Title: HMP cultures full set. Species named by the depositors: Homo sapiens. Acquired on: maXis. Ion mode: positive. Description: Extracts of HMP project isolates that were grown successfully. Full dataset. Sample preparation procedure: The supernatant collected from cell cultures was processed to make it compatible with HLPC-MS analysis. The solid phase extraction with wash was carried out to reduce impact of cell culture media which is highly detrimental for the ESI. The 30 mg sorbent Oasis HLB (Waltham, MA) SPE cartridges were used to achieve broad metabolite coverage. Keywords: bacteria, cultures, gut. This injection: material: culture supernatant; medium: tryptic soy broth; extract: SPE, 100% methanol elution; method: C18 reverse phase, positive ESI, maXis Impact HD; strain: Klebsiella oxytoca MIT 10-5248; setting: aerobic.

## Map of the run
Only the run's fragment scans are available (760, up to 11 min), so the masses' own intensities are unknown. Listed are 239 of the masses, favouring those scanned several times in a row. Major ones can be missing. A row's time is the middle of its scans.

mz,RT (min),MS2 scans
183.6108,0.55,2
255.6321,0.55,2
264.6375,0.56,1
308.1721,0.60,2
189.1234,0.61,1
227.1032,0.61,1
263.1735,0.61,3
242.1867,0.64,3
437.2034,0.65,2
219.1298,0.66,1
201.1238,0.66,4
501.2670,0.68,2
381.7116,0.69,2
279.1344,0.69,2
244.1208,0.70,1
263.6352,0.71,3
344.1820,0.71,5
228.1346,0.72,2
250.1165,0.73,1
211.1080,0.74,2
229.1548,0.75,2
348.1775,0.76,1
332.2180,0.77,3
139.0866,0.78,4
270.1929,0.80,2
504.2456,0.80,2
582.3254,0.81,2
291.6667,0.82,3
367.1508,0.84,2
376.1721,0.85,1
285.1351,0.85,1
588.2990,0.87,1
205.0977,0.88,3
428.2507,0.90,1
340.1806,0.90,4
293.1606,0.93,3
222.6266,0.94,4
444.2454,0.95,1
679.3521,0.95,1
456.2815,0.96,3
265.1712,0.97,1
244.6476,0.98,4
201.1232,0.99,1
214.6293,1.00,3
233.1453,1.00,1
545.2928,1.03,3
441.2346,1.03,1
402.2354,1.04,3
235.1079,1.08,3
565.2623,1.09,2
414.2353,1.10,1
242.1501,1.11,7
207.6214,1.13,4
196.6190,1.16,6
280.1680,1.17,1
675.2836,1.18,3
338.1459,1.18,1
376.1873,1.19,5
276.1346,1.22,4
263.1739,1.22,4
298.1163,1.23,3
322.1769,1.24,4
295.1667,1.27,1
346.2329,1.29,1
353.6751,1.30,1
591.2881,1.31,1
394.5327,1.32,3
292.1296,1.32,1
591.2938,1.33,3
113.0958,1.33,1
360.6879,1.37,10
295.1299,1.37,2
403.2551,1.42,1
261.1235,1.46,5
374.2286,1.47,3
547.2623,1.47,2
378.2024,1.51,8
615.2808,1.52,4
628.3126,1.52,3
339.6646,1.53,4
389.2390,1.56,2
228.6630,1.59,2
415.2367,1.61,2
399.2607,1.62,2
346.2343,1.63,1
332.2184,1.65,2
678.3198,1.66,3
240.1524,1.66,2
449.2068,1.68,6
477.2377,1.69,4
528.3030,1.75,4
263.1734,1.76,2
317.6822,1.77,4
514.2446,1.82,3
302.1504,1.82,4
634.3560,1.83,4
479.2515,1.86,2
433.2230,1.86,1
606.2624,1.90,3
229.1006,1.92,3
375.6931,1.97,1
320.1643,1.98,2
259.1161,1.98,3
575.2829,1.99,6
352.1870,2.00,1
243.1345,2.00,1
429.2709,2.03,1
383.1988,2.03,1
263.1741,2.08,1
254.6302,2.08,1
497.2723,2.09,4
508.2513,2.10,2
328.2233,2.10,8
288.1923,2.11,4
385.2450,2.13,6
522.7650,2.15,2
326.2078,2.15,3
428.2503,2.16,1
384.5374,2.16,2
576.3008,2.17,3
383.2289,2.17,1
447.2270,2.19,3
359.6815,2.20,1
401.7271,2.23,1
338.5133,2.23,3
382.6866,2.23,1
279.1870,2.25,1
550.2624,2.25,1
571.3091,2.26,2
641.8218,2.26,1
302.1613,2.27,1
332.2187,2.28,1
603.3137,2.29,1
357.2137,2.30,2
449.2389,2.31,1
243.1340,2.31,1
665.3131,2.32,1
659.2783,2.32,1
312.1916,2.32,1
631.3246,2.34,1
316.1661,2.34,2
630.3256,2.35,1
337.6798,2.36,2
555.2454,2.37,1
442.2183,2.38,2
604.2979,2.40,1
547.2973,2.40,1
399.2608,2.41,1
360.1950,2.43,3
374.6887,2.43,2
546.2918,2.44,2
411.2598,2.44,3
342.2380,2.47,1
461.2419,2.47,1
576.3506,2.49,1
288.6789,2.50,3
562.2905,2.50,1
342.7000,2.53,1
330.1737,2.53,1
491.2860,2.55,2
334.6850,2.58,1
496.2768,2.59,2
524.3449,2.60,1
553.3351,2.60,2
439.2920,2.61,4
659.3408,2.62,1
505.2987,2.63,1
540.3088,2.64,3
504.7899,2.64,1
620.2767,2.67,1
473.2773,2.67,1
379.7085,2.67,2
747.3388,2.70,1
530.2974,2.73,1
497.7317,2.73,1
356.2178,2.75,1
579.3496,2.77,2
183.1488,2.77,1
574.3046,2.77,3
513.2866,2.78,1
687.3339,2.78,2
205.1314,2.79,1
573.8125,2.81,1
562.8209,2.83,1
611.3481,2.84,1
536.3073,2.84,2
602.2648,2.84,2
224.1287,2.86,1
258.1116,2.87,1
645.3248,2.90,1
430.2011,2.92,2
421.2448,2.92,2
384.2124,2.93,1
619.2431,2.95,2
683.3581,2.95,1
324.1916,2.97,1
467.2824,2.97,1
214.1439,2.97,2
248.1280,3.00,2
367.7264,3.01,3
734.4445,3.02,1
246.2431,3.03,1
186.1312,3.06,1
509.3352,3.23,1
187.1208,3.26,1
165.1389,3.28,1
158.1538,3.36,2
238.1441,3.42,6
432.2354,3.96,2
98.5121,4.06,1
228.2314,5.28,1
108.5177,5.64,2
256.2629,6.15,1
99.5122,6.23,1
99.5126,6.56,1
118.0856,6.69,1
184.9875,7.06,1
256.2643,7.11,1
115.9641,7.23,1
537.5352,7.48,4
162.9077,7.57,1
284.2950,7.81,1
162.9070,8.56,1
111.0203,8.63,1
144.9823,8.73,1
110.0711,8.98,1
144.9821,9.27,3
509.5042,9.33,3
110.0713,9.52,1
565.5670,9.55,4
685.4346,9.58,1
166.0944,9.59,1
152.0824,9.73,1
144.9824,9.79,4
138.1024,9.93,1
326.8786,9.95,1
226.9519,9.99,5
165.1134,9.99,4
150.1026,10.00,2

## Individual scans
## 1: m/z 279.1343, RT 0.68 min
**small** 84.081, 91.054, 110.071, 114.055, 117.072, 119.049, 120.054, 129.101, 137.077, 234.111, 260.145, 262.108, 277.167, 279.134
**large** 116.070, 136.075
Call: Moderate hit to tyrosyl-proline, NC(Cc1ccc(O)cc1)C(=O)N1CCCC1C(=O)O; C14H18N2O4 as [M+H]+. The formula is firmer than the structure.
Peaks: m/z 84.081 C5H10N+; m/z 91.054 C7H7+; m/z 114.055 C5H8NO2+; m/z 116.070 C5H10NO2+; m/z 119.049 C8H7O+; m/z 136.075 C8H10NO+; m/z 234.111 C13H16NO3+; m/z 262.108 C14H16NO4+; m/z 279.134 C14H19N2O4+ precursor

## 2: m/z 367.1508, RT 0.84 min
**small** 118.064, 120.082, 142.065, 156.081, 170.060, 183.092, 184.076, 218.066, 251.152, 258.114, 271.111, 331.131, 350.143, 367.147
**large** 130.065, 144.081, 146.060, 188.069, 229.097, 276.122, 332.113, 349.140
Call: [M+H]+ of C17H22N2O7; probably 1-beta-D-Glucopyranosyl-L-tryptophan, NC(Cc1cn(C2OC(CO)C(O)C(O)C2O)c2ccccc12)C(=O)O or a near isomer.
Peaks: m/z 118.064 C8H8N+; m/z 130.065 C9H8N+; m/z 142.065 C10H8N+; m/z 144.081 C10H10N+; m/z 146.060 C9H8NO+; m/z 156.081 C11H10N+; m/z 170.060 C11H8NO+; m/z 183.092 C12H11N2+; m/z 184.076 C12H10NO+; m/z 188.069 C11H10NO2+; m/z 218.066 C8H12NO6+; m/z 229.097 C13H13N2O2+; m/z 251.152 C14H21NO3+•; m/z 258.114 C15H16NO3+; m/z 276.122 C15H18NO4+; m/z 332.113 C17H18NO6+; m/z 349.140 C17H21N2O6+; m/z 367.147 C17H23N2O7+ precursor

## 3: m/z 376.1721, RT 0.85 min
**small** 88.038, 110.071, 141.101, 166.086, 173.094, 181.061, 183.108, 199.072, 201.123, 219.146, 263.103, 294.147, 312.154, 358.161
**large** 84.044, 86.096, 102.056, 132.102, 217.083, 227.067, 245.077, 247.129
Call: Tentatively Glu-Asp-Ile, CCC(C)C(NC(=O)C(CC(=O)O)NC(=O)C(N)CCC(=O)O)C(=O)O or a related isomer (C15H25N3O8, [M+H]+). Class: Polypeptides.
Peaks: m/z 84.044 C4H6NO+; m/z 86.096 C5H12N+; m/z 102.056 C4H8NO2+; m/z 110.071 C5H8N3+; m/z 132.102 C6H14NO2+; m/z 141.101 C7H13N2O+; m/z 166.086 C9H12NO2+; m/z 181.061 C8H9N2O3+; m/z 199.072 C8H11N2O4+; m/z 201.123 C9H17N2O3+; m/z 217.083 C8H13N2O5+; m/z 227.067 C9H11N2O5+; m/z 245.077 C9H13N2O6+; m/z 247.129 C10H19N2O5+; m/z 263.103 C13H15N2O4+; m/z 312.154 C14H22N3O5+; m/z 358.161 C15H24N3O7+
Candidates for C15H25N3O8 [M+H]+, with the chance of each: Glu-Asp-Ile, CCC(C)C(NC(=O)C(CC(=O)O)NC(=O)C(N)CCC(=O)O)C(=O)O 0.28; Glu-Asp-Leu, CC(C)CC(NC(=O)C(CC(=O)O)NC(=O)C(N)CCC(=O)O)C(=O)O 0.05; none of these 0.67

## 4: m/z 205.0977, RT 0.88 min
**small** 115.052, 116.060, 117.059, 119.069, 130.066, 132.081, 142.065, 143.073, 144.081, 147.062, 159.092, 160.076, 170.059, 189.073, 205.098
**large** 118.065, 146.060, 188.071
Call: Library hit: Tryptophan; C11H12N2O2; [M+H]+; NC(Cc1c[nH]c2ccccc12)C(=O)O.
Peaks: m/z 118.065 C8H8N+ (piece *c1c[nH]c2ccccc12); m/z 130.066 C9H8N+ indolylmethyl (quinolinium); m/z 132.081 C9H10N+ (piece *Cc1c[nH]c2ccccc12); m/z 142.065 C10H8N+; m/z 143.073 C10H9N+•; m/z 144.081 C10H10N+; m/z 146.060 C9H8NO+; m/z 159.092 C10H11N2+ tryptophan immonium; m/z 170.059 C11H8NO+; m/z 188.071 C11H10NO2+; m/z 205.098 C11H13N2O2+ precursor

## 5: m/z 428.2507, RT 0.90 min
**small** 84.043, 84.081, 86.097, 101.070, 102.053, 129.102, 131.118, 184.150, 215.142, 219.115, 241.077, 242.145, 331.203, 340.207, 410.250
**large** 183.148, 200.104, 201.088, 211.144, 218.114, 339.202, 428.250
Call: Tentatively CC(C)CC(NC(=O)C1CCCN1)C(=O)NC(CCC(N)=O)C(=O)NC(C)C(=O)O or a related isomer (C19H33N5O6, [M+H]+).
Peaks: m/z 84.081 C5H10N+; m/z 86.097 C5H12N+; m/z 101.070 C4H9N2O+; m/z 129.102 C6H13N2O+; m/z 131.118 C6H15N2O+; m/z 183.148 C10H19N2O+; m/z 201.088 C11H11N3O+•; m/z 211.144 C11H19N2O2+; m/z 215.142 C15H19O+; m/z 242.145 C6H20N5O5+; m/z 339.202 C16H27N4O4+; m/z 428.250 C19H34N5O6+ precursor
Candidates for C19H33N5O6 [M+H]+, with the chance of each: CC(C)CC(NC(=O)C1CCCN1)C(=O)NC(CCC(N)=O)C(=O)NC(C)C(=O)O 0.32; CCC(C)C(NC(=O)C1CCCN1)C(=O)NC(CCC(N)=O)C(=O)NC(C)C(=O)O 0.25; none of these 0.43

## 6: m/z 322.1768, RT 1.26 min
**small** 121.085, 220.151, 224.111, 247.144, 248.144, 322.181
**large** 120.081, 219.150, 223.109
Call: [M+H]+ of C16H23N3O4; probably Val-Phe-Gly, CC(C)C(N)C(=O)NC(Cc1ccccc1)C(=O)NCC(=O)O or a near isomer.
Peaks: m/z 120.081 C8H10N+; m/z 219.150 C13H19N2O+; m/z 223.109 C14H13N3+•; m/z 247.144 C14H19N2O2+

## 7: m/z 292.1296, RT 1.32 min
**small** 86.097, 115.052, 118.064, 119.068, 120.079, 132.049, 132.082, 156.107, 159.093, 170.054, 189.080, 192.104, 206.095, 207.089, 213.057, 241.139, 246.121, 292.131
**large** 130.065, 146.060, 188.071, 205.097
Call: Tentatively NC(CO)C(=O)NC(Cc1c[nH]c2ccccc12)C(=O)O or a related isomer (C14H17N3O4, [M+H]+). Class: Carboxylic acids and derivatives.
Peaks: m/z 86.097 C5H12N+; m/z 118.064 C8H8N+; m/z 130.065 C9H8N+; m/z 146.060 C9H8NO+; m/z 170.054 C6H8N3O3+; m/z 188.071 C11H10NO2+; m/z 205.097 C11H13N2O2+; m/z 292.131 C14H18N3O4+ precursor

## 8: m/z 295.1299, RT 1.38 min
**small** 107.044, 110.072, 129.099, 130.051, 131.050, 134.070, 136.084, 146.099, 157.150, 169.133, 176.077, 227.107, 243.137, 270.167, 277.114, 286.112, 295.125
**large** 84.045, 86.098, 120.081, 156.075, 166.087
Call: [M+H]+ of C14H18N2O5; best candidate, uncertain: Glutamylphenylalanine, NC(CCC(=O)NC(Cc1ccccc1)C(=O)O)C(=O)O.
Peaks: m/z 84.045 C4H6NO+; m/z 107.044 C2H7N2O3+; m/z 120.081 C8H10N+; m/z 130.051 C8H6N2+•; m/z 166.087 C9H12NO2+; m/z 295.125 C14H19N2O5+ precursor
Candidates for C14H18N2O5 [M+H]+, with the chance of each: Glutamylphenylalanine, NC(CCC(=O)NC(Cc1ccccc1)C(=O)O)C(=O)O 0.62; none of these 0.38

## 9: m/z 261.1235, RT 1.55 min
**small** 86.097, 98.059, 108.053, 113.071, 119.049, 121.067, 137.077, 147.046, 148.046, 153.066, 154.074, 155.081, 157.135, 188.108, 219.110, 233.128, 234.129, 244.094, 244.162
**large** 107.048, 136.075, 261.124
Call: Tentative: cyclo(tyrosyl-prolyl) (C14H16N2O3, [M+H]+), O=C1C(Cc2ccc(O)cc2)N=C(O)C2CCCN12, or a close isomer.
Peaks: m/z 98.059 C5H8NO+; m/z 107.048 C7H7O+; m/z 113.071 C5H9N2O+; m/z 119.049 C8H7O+; m/z 136.075 C8H10NO+; m/z 153.066 C7H9N2O2+; m/z 154.074 C7H10N2O2+•; m/z 155.081 C7H11N2O2+; m/z 233.128 C13H17N2O2+; m/z 261.124 C14H17N2O3+ precursor

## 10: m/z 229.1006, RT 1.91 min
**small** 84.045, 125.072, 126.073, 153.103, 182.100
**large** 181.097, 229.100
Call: Tentatively cyclo(methionylpropyl), CSCCC1NC(=O)C2CCCN2C1=O or a related isomer (C10H16N2O2S, [M+H]+).
Peaks: m/z 125.072 C6H9N2O+; m/z 153.103 C8H13N2O+; m/z 181.097 C9H13N2O2+; m/z 229.100 C10H17N2O2S+ precursor

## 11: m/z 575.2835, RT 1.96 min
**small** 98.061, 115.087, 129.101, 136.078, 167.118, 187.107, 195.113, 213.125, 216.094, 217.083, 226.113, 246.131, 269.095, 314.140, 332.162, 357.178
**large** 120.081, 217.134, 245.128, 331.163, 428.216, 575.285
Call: [M+H]+ of C27H38N6O8; probably NC(=O)CCC(NC(=O)C1CCCN1C(=O)C1CCCN1C(=O)C(N)Cc1ccccc1)C(=O)NC(CO)C(=O)O or a near isomer. Class: Polypeptides.
Peaks: m/z 115.087 C5H11N2O+; m/z 120.081 C8H10N+; m/z 129.101 C6H13N2O+; m/z 167.118 C9H15N2O+; m/z 187.107 C8H15N2O3+; m/z 195.113 C10H15N2O2+; m/z 213.125 C13H15N3+•; m/z 217.134 C13H17N2O+; m/z 226.113 C5H16N5O5+; m/z 245.128 C14H17N2O2+; m/z 269.095 C20H13O+; m/z 331.163 C18H23N2O4+; m/z 332.162 C22H22NO2+; m/z 575.285 C27H39N6O8+ precursor

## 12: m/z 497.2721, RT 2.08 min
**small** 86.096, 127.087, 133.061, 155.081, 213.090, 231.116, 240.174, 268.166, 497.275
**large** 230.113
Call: Tentatively CCC(C)C(NC(=O)C1CCCN1C(=O)CN)C(=O)N1CCCC1C(=O)NC(CC(N)=O)C(=O)O or a related isomer (C22H36N6O7, [M+H]+).
Peaks: m/z 127.087 C6H11N2O+; m/z 133.061 C4H9N2O3+; m/z 155.081 C7H11N2O2+; m/z 213.090 C14H13O2+; m/z 230.113 C9H16N3O4+; m/z 240.174 C17H22N+; m/z 497.275 C22H37N6O7+ precursor

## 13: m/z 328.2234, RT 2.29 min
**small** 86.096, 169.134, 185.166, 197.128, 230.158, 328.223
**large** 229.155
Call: C16H30N3O4+; most likely C16H29N3O4 as [M+H]+. No structure assigned.
Peaks: m/z 169.134 C9H17N2O+; m/z 197.128 C10H17N2O2+; m/z 229.155 C11H21N2O3+; m/z 328.223 C16H30N3O4+ precursor
Candidates for C16H29N3O4 [M+H]+, with the chance of each: Diprotin B, CC(C)CC(NC(=O)C1CCCN1C(=O)C(N)C(C)C)C(=O)O 0.50; CCC(C)C(NC(=O)C1CCCN1C(=O)C(N)C(C)C)C(=O)O 0.31; none of these 0.19

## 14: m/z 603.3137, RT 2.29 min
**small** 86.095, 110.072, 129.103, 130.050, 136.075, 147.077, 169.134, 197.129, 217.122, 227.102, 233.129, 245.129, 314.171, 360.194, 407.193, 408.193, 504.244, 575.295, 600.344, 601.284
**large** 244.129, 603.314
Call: [M+H]+ of C29H42N6O8; probably CC(C)C(N)C(=O)N1CCCC1C(=O)NC(Cc1ccc(O)cc1)C(=O)N1CCCC1C(=O)NC(CCC(N)=O)C(=O)O or a near isomer.
Peaks: m/z 86.095 C5H12N+; m/z 129.103 C6H13N2O+; m/z 130.050 C5H8NO3+; m/z 136.075 C8H10NO+; m/z 147.077 C5H11N2O3+; m/z 169.134 C9H17N2O+; m/z 197.129 C10H17N2O2+; m/z 217.122 C14H17O2+; m/z 233.129 C13H17N2O2+; m/z 244.129 C10H18N3O4+; m/z 245.129 C14H17N2O2+; m/z 314.171 C14H24N3O5+; m/z 360.194 C24H26NO2+; m/z 504.244 C24H34N5O7+; m/z 603.314 C29H43N6O8+ precursor

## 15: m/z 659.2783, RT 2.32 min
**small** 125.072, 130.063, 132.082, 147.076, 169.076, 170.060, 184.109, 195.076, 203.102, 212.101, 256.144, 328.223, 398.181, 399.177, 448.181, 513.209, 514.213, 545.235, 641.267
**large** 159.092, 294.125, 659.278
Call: [M+H]+ of C29H38N8O10; probably NC(=O)CCC(NC(=O)C(CC(=O)O)NC(=O)C(Cc1c[nH]c2ccccc12)NC(=O)C1CCCN1C(=O)C(N)CC(N)=O)C(=O)O or a near isomer.
Peaks: m/z 125.072 C6H9N2O+; m/z 147.076 C5H11N2O3+; m/z 159.092 C10H11N2+; m/z 169.076 C11H9N2+; m/z 170.060 C11H8NO+; m/z 195.076 C9H11N2O3+; m/z 256.144 C15H18N3O+; m/z 448.181 C20H26N5O7+; m/z 545.235 C25H33N6O8+; m/z 641.267 C29H37N8O9+; m/z 659.278 C29H39N8O10+ precursor

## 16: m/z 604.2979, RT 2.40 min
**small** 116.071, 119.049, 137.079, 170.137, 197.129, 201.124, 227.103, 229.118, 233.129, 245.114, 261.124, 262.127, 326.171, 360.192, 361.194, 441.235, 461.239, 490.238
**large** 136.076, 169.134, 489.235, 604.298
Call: [M+H]+ of C29H41N5O9; probably beta-casochemotide-1, CC(C)C(NC(=O)C1CCCN1C(=O)C(N)Cc1ccc(O)cc1)C(=O)NC(CCC(=O)O)C(=O)N1CCCC1C(=O)O or a near isomer. Class: Polypeptides.
Peaks: m/z 116.071 C5H10NO2+; m/z 119.049 C8H7O+; m/z 136.076 C8H10NO+; m/z 169.134 C9H17N2O+; m/z 197.129 C10H17N2O2+; m/z 201.124 C9H17N2O3+; m/z 227.103 C10H15N2O4+; m/z 229.118 C10H17N2O4+; m/z 233.129 C13H17N2O2+; m/z 261.124 C14H17N2O3+; m/z 326.171 C15H24N3O5+; m/z 489.235 C24H33N4O7+; m/z 604.298 C29H42N5O9+ precursor

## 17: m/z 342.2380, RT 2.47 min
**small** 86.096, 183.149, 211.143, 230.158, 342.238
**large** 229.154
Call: Neutral formula C17H31N3O4 ([M+H]+); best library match diprotin A, SMILES CCC(C)C(N)C(=O)N1CCCC1C(=O)NC(C(=O)O)C(C)CC. A positional isomer or stereoisomer could give the same spectrum.
Peaks: m/z 86.096 C5H12N+; m/z 183.149 C10H19N2O+; m/z 211.143 C11H19N2O2+; m/z 229.154 C11H21N2O3+; m/z 342.238 C17H32N3O4+ precursor

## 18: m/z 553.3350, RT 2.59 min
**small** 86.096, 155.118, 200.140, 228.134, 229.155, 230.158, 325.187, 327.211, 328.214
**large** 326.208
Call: Tentatively CCC(C)C(NC(=O)C(N)CC(N)=O)C(=O)N1CCCC1C(=O)N1CCCC1C(=O)NC(CC(C)C)C(=O)O or a related isomer (C26H44N6O7, [M+H]+).
Peaks: m/z 200.140 C9H18N3O2+; m/z 228.134 C10H18N3O3+; m/z 229.155 C11H21N2O3+; m/z 325.187 C15H25N4O4+

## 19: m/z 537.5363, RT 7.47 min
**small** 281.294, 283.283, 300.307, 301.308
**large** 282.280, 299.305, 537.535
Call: Tentatively N-[2-(hexadecanoylamino)ethyl]hexadecanamide, CCCCCCCCCCCCCCCC(=O)NCCNC(=O)CCCCCCCCCCCCCCC or a related isomer (C34H68N2O2, [M+H]+).
Peaks: m/z 281.294 C18H37N2+; m/z 282.280 C18H36NO+; m/z 299.305 C18H39N2O+; m/z 537.535 C34H69N2O2+ precursor

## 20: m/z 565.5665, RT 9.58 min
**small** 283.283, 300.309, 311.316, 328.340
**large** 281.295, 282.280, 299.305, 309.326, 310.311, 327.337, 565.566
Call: [M+H]+ of C36H72N2O2; probably N-[2-(hexadecanoylamino)ethyl]octadecanamide, CCCCCCCCCCCCCCCCCC(=O)NCCNC(=O)CCCCCCCCCCCCCCC or a near isomer. Class: Fatty Acyls.
Peaks: m/z 281.295 C18H37N2+; m/z 282.280 C18H36NO+; m/z 299.305 C18H39N2O+; m/z 309.326 C20H41N2+; m/z 310.311 C20H40NO+; m/z 327.337 C20H43N2O+; m/z 565.566 C36H73N2O2+ precursor

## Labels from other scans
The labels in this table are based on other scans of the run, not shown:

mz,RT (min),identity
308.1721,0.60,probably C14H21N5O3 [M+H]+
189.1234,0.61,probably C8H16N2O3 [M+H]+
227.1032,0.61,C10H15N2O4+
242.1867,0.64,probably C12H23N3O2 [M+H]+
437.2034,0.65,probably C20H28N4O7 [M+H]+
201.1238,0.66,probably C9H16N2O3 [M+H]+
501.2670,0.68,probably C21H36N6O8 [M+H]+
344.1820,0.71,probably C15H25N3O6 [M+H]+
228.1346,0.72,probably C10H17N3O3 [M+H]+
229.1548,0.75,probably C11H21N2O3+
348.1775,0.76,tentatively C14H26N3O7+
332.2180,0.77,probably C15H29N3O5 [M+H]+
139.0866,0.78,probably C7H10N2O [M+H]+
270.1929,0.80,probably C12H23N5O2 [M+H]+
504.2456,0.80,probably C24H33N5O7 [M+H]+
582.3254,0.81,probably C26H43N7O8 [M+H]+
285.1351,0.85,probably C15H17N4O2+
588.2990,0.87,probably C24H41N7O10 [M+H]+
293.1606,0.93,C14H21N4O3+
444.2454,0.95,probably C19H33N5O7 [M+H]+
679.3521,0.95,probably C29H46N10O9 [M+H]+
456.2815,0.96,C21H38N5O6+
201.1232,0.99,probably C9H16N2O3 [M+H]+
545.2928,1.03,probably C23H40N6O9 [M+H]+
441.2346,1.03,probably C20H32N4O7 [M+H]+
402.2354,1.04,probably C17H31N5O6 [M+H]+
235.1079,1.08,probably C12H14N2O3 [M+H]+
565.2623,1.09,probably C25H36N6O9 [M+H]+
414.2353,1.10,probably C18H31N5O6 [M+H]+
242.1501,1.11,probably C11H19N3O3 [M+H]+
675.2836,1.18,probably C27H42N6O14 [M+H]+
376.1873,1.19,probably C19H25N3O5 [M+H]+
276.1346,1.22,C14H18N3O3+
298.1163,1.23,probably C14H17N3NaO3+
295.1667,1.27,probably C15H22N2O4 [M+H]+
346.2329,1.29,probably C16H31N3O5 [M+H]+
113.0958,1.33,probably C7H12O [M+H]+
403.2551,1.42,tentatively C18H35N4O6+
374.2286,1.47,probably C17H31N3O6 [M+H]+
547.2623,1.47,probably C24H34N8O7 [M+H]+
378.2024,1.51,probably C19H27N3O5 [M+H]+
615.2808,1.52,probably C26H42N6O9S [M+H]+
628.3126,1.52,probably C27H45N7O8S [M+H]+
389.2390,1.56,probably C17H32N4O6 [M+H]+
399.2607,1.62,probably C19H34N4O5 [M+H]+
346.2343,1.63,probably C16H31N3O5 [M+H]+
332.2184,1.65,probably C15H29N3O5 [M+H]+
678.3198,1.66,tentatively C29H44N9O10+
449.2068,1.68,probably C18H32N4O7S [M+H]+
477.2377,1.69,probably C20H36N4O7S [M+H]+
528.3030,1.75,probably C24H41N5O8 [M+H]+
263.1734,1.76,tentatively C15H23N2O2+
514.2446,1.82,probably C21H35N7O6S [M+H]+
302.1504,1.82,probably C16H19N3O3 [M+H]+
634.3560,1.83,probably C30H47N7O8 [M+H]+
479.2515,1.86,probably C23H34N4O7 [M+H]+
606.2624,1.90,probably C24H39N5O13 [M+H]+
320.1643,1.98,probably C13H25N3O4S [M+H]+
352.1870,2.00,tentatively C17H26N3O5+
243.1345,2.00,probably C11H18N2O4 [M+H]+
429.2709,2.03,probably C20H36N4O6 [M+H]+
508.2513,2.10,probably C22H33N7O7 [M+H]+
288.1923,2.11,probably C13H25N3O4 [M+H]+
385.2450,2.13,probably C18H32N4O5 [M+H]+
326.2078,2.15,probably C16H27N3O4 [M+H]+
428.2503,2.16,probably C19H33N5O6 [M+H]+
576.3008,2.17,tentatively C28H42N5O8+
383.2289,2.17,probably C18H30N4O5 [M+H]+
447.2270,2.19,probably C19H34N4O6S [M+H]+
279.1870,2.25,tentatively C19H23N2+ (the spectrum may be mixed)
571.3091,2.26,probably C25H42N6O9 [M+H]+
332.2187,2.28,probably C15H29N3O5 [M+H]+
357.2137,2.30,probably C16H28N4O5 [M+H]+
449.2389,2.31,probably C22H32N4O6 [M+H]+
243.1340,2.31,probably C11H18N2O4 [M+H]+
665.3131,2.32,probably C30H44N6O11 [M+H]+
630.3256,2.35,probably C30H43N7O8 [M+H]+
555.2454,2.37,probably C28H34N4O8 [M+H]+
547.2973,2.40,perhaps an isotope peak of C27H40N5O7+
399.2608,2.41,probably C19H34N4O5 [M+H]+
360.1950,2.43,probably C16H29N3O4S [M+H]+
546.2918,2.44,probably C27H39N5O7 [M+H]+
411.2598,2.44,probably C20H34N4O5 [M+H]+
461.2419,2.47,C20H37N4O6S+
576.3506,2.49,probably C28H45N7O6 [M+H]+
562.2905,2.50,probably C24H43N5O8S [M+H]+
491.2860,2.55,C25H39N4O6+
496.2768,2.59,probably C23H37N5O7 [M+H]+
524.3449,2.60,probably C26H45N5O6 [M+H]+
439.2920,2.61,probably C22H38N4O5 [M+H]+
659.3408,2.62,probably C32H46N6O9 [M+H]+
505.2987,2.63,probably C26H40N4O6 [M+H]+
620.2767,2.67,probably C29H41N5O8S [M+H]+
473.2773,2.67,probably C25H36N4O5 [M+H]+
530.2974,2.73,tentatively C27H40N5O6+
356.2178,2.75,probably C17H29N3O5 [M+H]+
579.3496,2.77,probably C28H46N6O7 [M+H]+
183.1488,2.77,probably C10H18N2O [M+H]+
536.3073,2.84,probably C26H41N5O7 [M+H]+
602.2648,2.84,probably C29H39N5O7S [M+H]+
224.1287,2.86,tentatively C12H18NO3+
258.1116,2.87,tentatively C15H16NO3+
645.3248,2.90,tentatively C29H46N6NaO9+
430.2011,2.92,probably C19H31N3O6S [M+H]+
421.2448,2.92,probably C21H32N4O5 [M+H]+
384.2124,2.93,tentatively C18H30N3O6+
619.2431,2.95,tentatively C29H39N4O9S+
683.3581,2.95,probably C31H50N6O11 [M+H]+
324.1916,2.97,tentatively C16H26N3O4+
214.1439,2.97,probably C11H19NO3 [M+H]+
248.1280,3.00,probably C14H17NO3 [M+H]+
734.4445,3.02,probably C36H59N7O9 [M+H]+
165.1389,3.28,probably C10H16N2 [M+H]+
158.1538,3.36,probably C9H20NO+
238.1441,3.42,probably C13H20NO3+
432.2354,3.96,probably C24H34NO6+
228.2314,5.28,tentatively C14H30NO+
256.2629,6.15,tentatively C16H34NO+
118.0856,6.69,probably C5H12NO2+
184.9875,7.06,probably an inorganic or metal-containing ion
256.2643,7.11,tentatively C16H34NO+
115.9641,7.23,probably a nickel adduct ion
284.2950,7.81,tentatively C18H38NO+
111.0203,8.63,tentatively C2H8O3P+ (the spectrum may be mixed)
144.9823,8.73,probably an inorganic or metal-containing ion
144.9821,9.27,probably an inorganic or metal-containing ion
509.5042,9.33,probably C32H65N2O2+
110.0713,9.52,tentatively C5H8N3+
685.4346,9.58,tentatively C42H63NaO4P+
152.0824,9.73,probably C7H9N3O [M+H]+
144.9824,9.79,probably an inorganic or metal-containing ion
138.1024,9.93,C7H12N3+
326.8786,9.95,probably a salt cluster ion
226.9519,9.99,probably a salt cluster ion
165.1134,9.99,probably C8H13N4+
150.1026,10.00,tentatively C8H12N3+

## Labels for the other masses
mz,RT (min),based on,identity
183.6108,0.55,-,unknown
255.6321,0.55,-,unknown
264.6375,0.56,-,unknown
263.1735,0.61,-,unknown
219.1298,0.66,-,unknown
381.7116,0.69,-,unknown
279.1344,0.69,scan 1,"tentatively tyrosyl-proline or an isomer, C14H18N2O4 [M+H]+"
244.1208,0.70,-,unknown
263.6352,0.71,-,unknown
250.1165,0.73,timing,probably [M+Na]+ of the molecule that gives 228.1346 (C10H17N3O3)
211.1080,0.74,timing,probably [M+H-NH3]+ of the molecule that gives 228.1346 (C10H17N3O3)
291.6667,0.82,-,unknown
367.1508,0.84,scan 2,"likely 1-beta-D-Glucopyranosyl-L-tryptophan or an isomer, C17H22N2O7 [M+H]+"
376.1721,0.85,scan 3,"tentatively Glu-Asp-Ile or an isomer, C15H25N3O8 [M+H]+"
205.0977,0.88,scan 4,"putatively Tryptophan, C11H12N2O2 [M+H]+"
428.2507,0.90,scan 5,"tentatively CC(C)CC(NC(=O)C1CCCN1)C(=O)NC(CCC(N)=O)C(=O)NC(C)C(=O)O or an isomer, C19H33N5O6 [M+H]+"
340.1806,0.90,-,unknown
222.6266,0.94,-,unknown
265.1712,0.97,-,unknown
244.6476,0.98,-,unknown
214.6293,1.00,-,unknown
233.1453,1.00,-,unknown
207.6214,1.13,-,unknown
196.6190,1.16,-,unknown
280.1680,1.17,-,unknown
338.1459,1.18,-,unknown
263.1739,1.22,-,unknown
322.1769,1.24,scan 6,"likely Val-Phe-Gly or an isomer, C16H23N3O4 [M+H]+"
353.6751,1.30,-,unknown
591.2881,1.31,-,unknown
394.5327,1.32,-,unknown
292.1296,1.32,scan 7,"tentatively NC(CO)C(=O)NC(Cc1c[nH]c2ccccc12)C(=O)O or an isomer, C14H17N3O4 [M+H]+"
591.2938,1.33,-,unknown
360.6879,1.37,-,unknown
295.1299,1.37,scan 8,"tentatively Glutamylphenylalanine, C14H18N2O5 [M+H]+"
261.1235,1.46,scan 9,"tentatively cyclo(tyrosyl-prolyl) or an isomer, C14H16N2O3 [M+H]+"
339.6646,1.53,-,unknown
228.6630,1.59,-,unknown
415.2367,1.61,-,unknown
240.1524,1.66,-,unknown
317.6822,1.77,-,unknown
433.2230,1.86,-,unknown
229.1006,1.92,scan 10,"tentatively cyclo(methionylpropyl) or an isomer, C10H16N2O2S [M+H]+"
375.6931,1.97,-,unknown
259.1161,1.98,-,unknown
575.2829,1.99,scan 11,"likely NC(=O)CCC(NC(=O)C1CCCN1C(=O)C1CCCN1C(=O)C(N)Cc1ccccc1)C(=O)NC(CO)C(=O)O or an isomer, C27H38N6O8 [M+H]+"
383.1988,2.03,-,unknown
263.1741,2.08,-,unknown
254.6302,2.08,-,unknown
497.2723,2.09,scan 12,"tentatively CCC(C)C(NC(=O)C1CCCN1C(=O)CN)C(=O)N1CCCC1C(=O)NC(CC(N)=O)C(=O)O or an isomer, C22H36N6O7 [M+H]+"
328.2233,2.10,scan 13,probably C16H29N3O4 [M+H]+
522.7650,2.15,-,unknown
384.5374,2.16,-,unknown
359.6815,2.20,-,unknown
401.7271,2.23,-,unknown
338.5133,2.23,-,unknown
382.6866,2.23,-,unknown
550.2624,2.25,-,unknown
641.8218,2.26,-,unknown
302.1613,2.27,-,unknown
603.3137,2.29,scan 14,"likely CC(C)C(N)C(=O)N1CCCC1C(=O)NC(Cc1ccc(O)cc1)C(=O)N1CCCC1C(=O)NC(CCC(N)=O)C(=O)O or an isomer, C29H42N6O8 [M+H]+"
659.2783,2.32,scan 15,"likely NC(=O)CCC(NC(=O)C(CC(=O)O)NC(=O)C(Cc1c[nH]c2ccccc12)NC(=O)C1CCCN1C(=O)C(N)CC(N)=O)C(=O)O or an isomer, C29H38N8O10 [M+H]+"
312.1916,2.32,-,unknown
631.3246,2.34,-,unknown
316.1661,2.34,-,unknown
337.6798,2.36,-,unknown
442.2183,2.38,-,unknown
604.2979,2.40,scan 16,"likely beta-casochemotide-1 or an isomer, C29H41N5O9 [M+H]+"
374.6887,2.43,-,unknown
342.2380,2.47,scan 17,"putatively diprotin A or an isomer, C17H31N3O4 [M+H]+"
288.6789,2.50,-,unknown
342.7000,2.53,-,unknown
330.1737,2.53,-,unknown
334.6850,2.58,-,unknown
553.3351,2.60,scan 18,"tentatively CCC(C)C(NC(=O)C(N)CC(N)=O)C(=O)N1CCCC1C(=O)N1CCCC1C(=O)NC(CC(C)C)C(=O)O or an isomer, C26H44N6O7 [M+H]+"
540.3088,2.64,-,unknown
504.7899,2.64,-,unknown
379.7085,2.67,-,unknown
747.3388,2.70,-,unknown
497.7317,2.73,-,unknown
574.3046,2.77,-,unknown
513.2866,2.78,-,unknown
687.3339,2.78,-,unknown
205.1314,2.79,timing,probably [M+Na]+ of the molecule that gives 183.1488 (C10H18N2O)
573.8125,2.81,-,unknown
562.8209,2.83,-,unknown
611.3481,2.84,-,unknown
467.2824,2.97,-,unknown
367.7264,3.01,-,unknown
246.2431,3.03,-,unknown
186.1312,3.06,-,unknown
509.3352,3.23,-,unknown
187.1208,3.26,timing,probably [M+Na]+ of the molecule that gives 165.1389 (C10H16N2)
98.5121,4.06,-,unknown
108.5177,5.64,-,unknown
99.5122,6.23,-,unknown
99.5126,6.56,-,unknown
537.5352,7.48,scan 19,"tentatively N-[2-(hexadecanoylamino)ethyl]hexadecanamide or an isomer, C34H68N2O2 [M+H]+, usually a lab contaminant"
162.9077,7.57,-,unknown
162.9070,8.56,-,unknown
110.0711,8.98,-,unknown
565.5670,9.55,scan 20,"likely N-[2-(hexadecanoylamino)ethyl]octadecanamide or an isomer, C36H72N2O2 [M+H]+, usually a lab contaminant"
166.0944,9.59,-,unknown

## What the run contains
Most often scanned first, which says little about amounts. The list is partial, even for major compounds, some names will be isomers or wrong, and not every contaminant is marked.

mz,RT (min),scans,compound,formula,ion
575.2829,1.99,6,likely NC(=O)CCC(NC(=O)C1CCCN1C(=O)C1CCCN1C(=O)C(N)Cc1ccccc1)C(=O)NC(CO)C(=O)O or an isomer,C27H38N6O8,[M+H]+
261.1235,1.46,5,tentatively cyclo(tyrosyl-prolyl) or an isomer,C14H16N2O3,[M+H]+
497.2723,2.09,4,tentatively CCC(C)C(NC(=O)C1CCCN1C(=O)CN)C(=O)N1CCCC1C(=O)NC(CC(N)=O)C(=O)O or an isomer,C22H36N6O7,[M+H]+
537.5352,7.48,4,"tentatively N-[2-(hexadecanoylamino)ethyl]hexadecanamide or an isomer, usually a lab contaminant",C34H68N2O2,[M+H]+
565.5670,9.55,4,"likely N-[2-(hexadecanoylamino)ethyl]octadecanamide or an isomer, usually a lab contaminant",C36H72N2O2,[M+H]+
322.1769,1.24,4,likely Val-Phe-Gly or an isomer,C16H23N3O4,[M+H]+
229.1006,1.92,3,tentatively cyclo(methionylpropyl) or an isomer,C10H16N2O2S,[M+H]+
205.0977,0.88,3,putatively Tryptophan,C11H12N2O2,[M+H]+
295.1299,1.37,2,tentatively Glutamylphenylalanine,C14H18N2O5,[M+H]+
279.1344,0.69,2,tentatively tyrosyl-proline or an isomer,C14H18N2O4,[M+H]+
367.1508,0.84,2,likely 1-beta-D-Glucopyranosyl-L-tryptophan or an isomer,C17H22N2O7,[M+H]+
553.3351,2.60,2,tentatively CCC(C)C(NC(=O)C(N)CC(N)=O)C(=O)N1CCCC1C(=O)N1CCCC1C(=O)NC(CC(C)C)C(=O)O or an isomer,C26H44N6O7,[M+H]+
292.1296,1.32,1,tentatively NC(CO)C(=O)NC(Cc1c[nH]c2ccccc12)C(=O)O or an isomer,C14H17N3O4,[M+H]+
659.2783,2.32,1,likely NC(=O)CCC(NC(=O)C(CC(=O)O)NC(=O)C(Cc1c[nH]c2ccccc12)NC(=O)C1CCCN1C(=O)C(N)CC(N)=O)C(=O)O or an isomer,C29H38N8O10,[M+H]+
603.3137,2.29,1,likely CC(C)C(N)C(=O)N1CCCC1C(=O)NC(Cc1ccc(O)cc1)C(=O)N1CCCC1C(=O)NC(CCC(N)=O)C(=O)O or an isomer,C29H42N6O8,[M+H]+
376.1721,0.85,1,tentatively Glu-Asp-Ile or an isomer,C15H25N3O8,[M+H]+
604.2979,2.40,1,likely beta-casochemotide-1 or an isomer,C29H41N5O9,[M+H]+
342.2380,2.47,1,putatively diprotin A or an isomer,C17H31N3O4,[M+H]+
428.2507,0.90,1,tentatively CC(C)CC(NC(=O)C1CCCN1)C(=O)NC(CCC(N)=O)C(=O)NC(C)C(=O)O or an isomer,C19H33N5O6,[M+H]+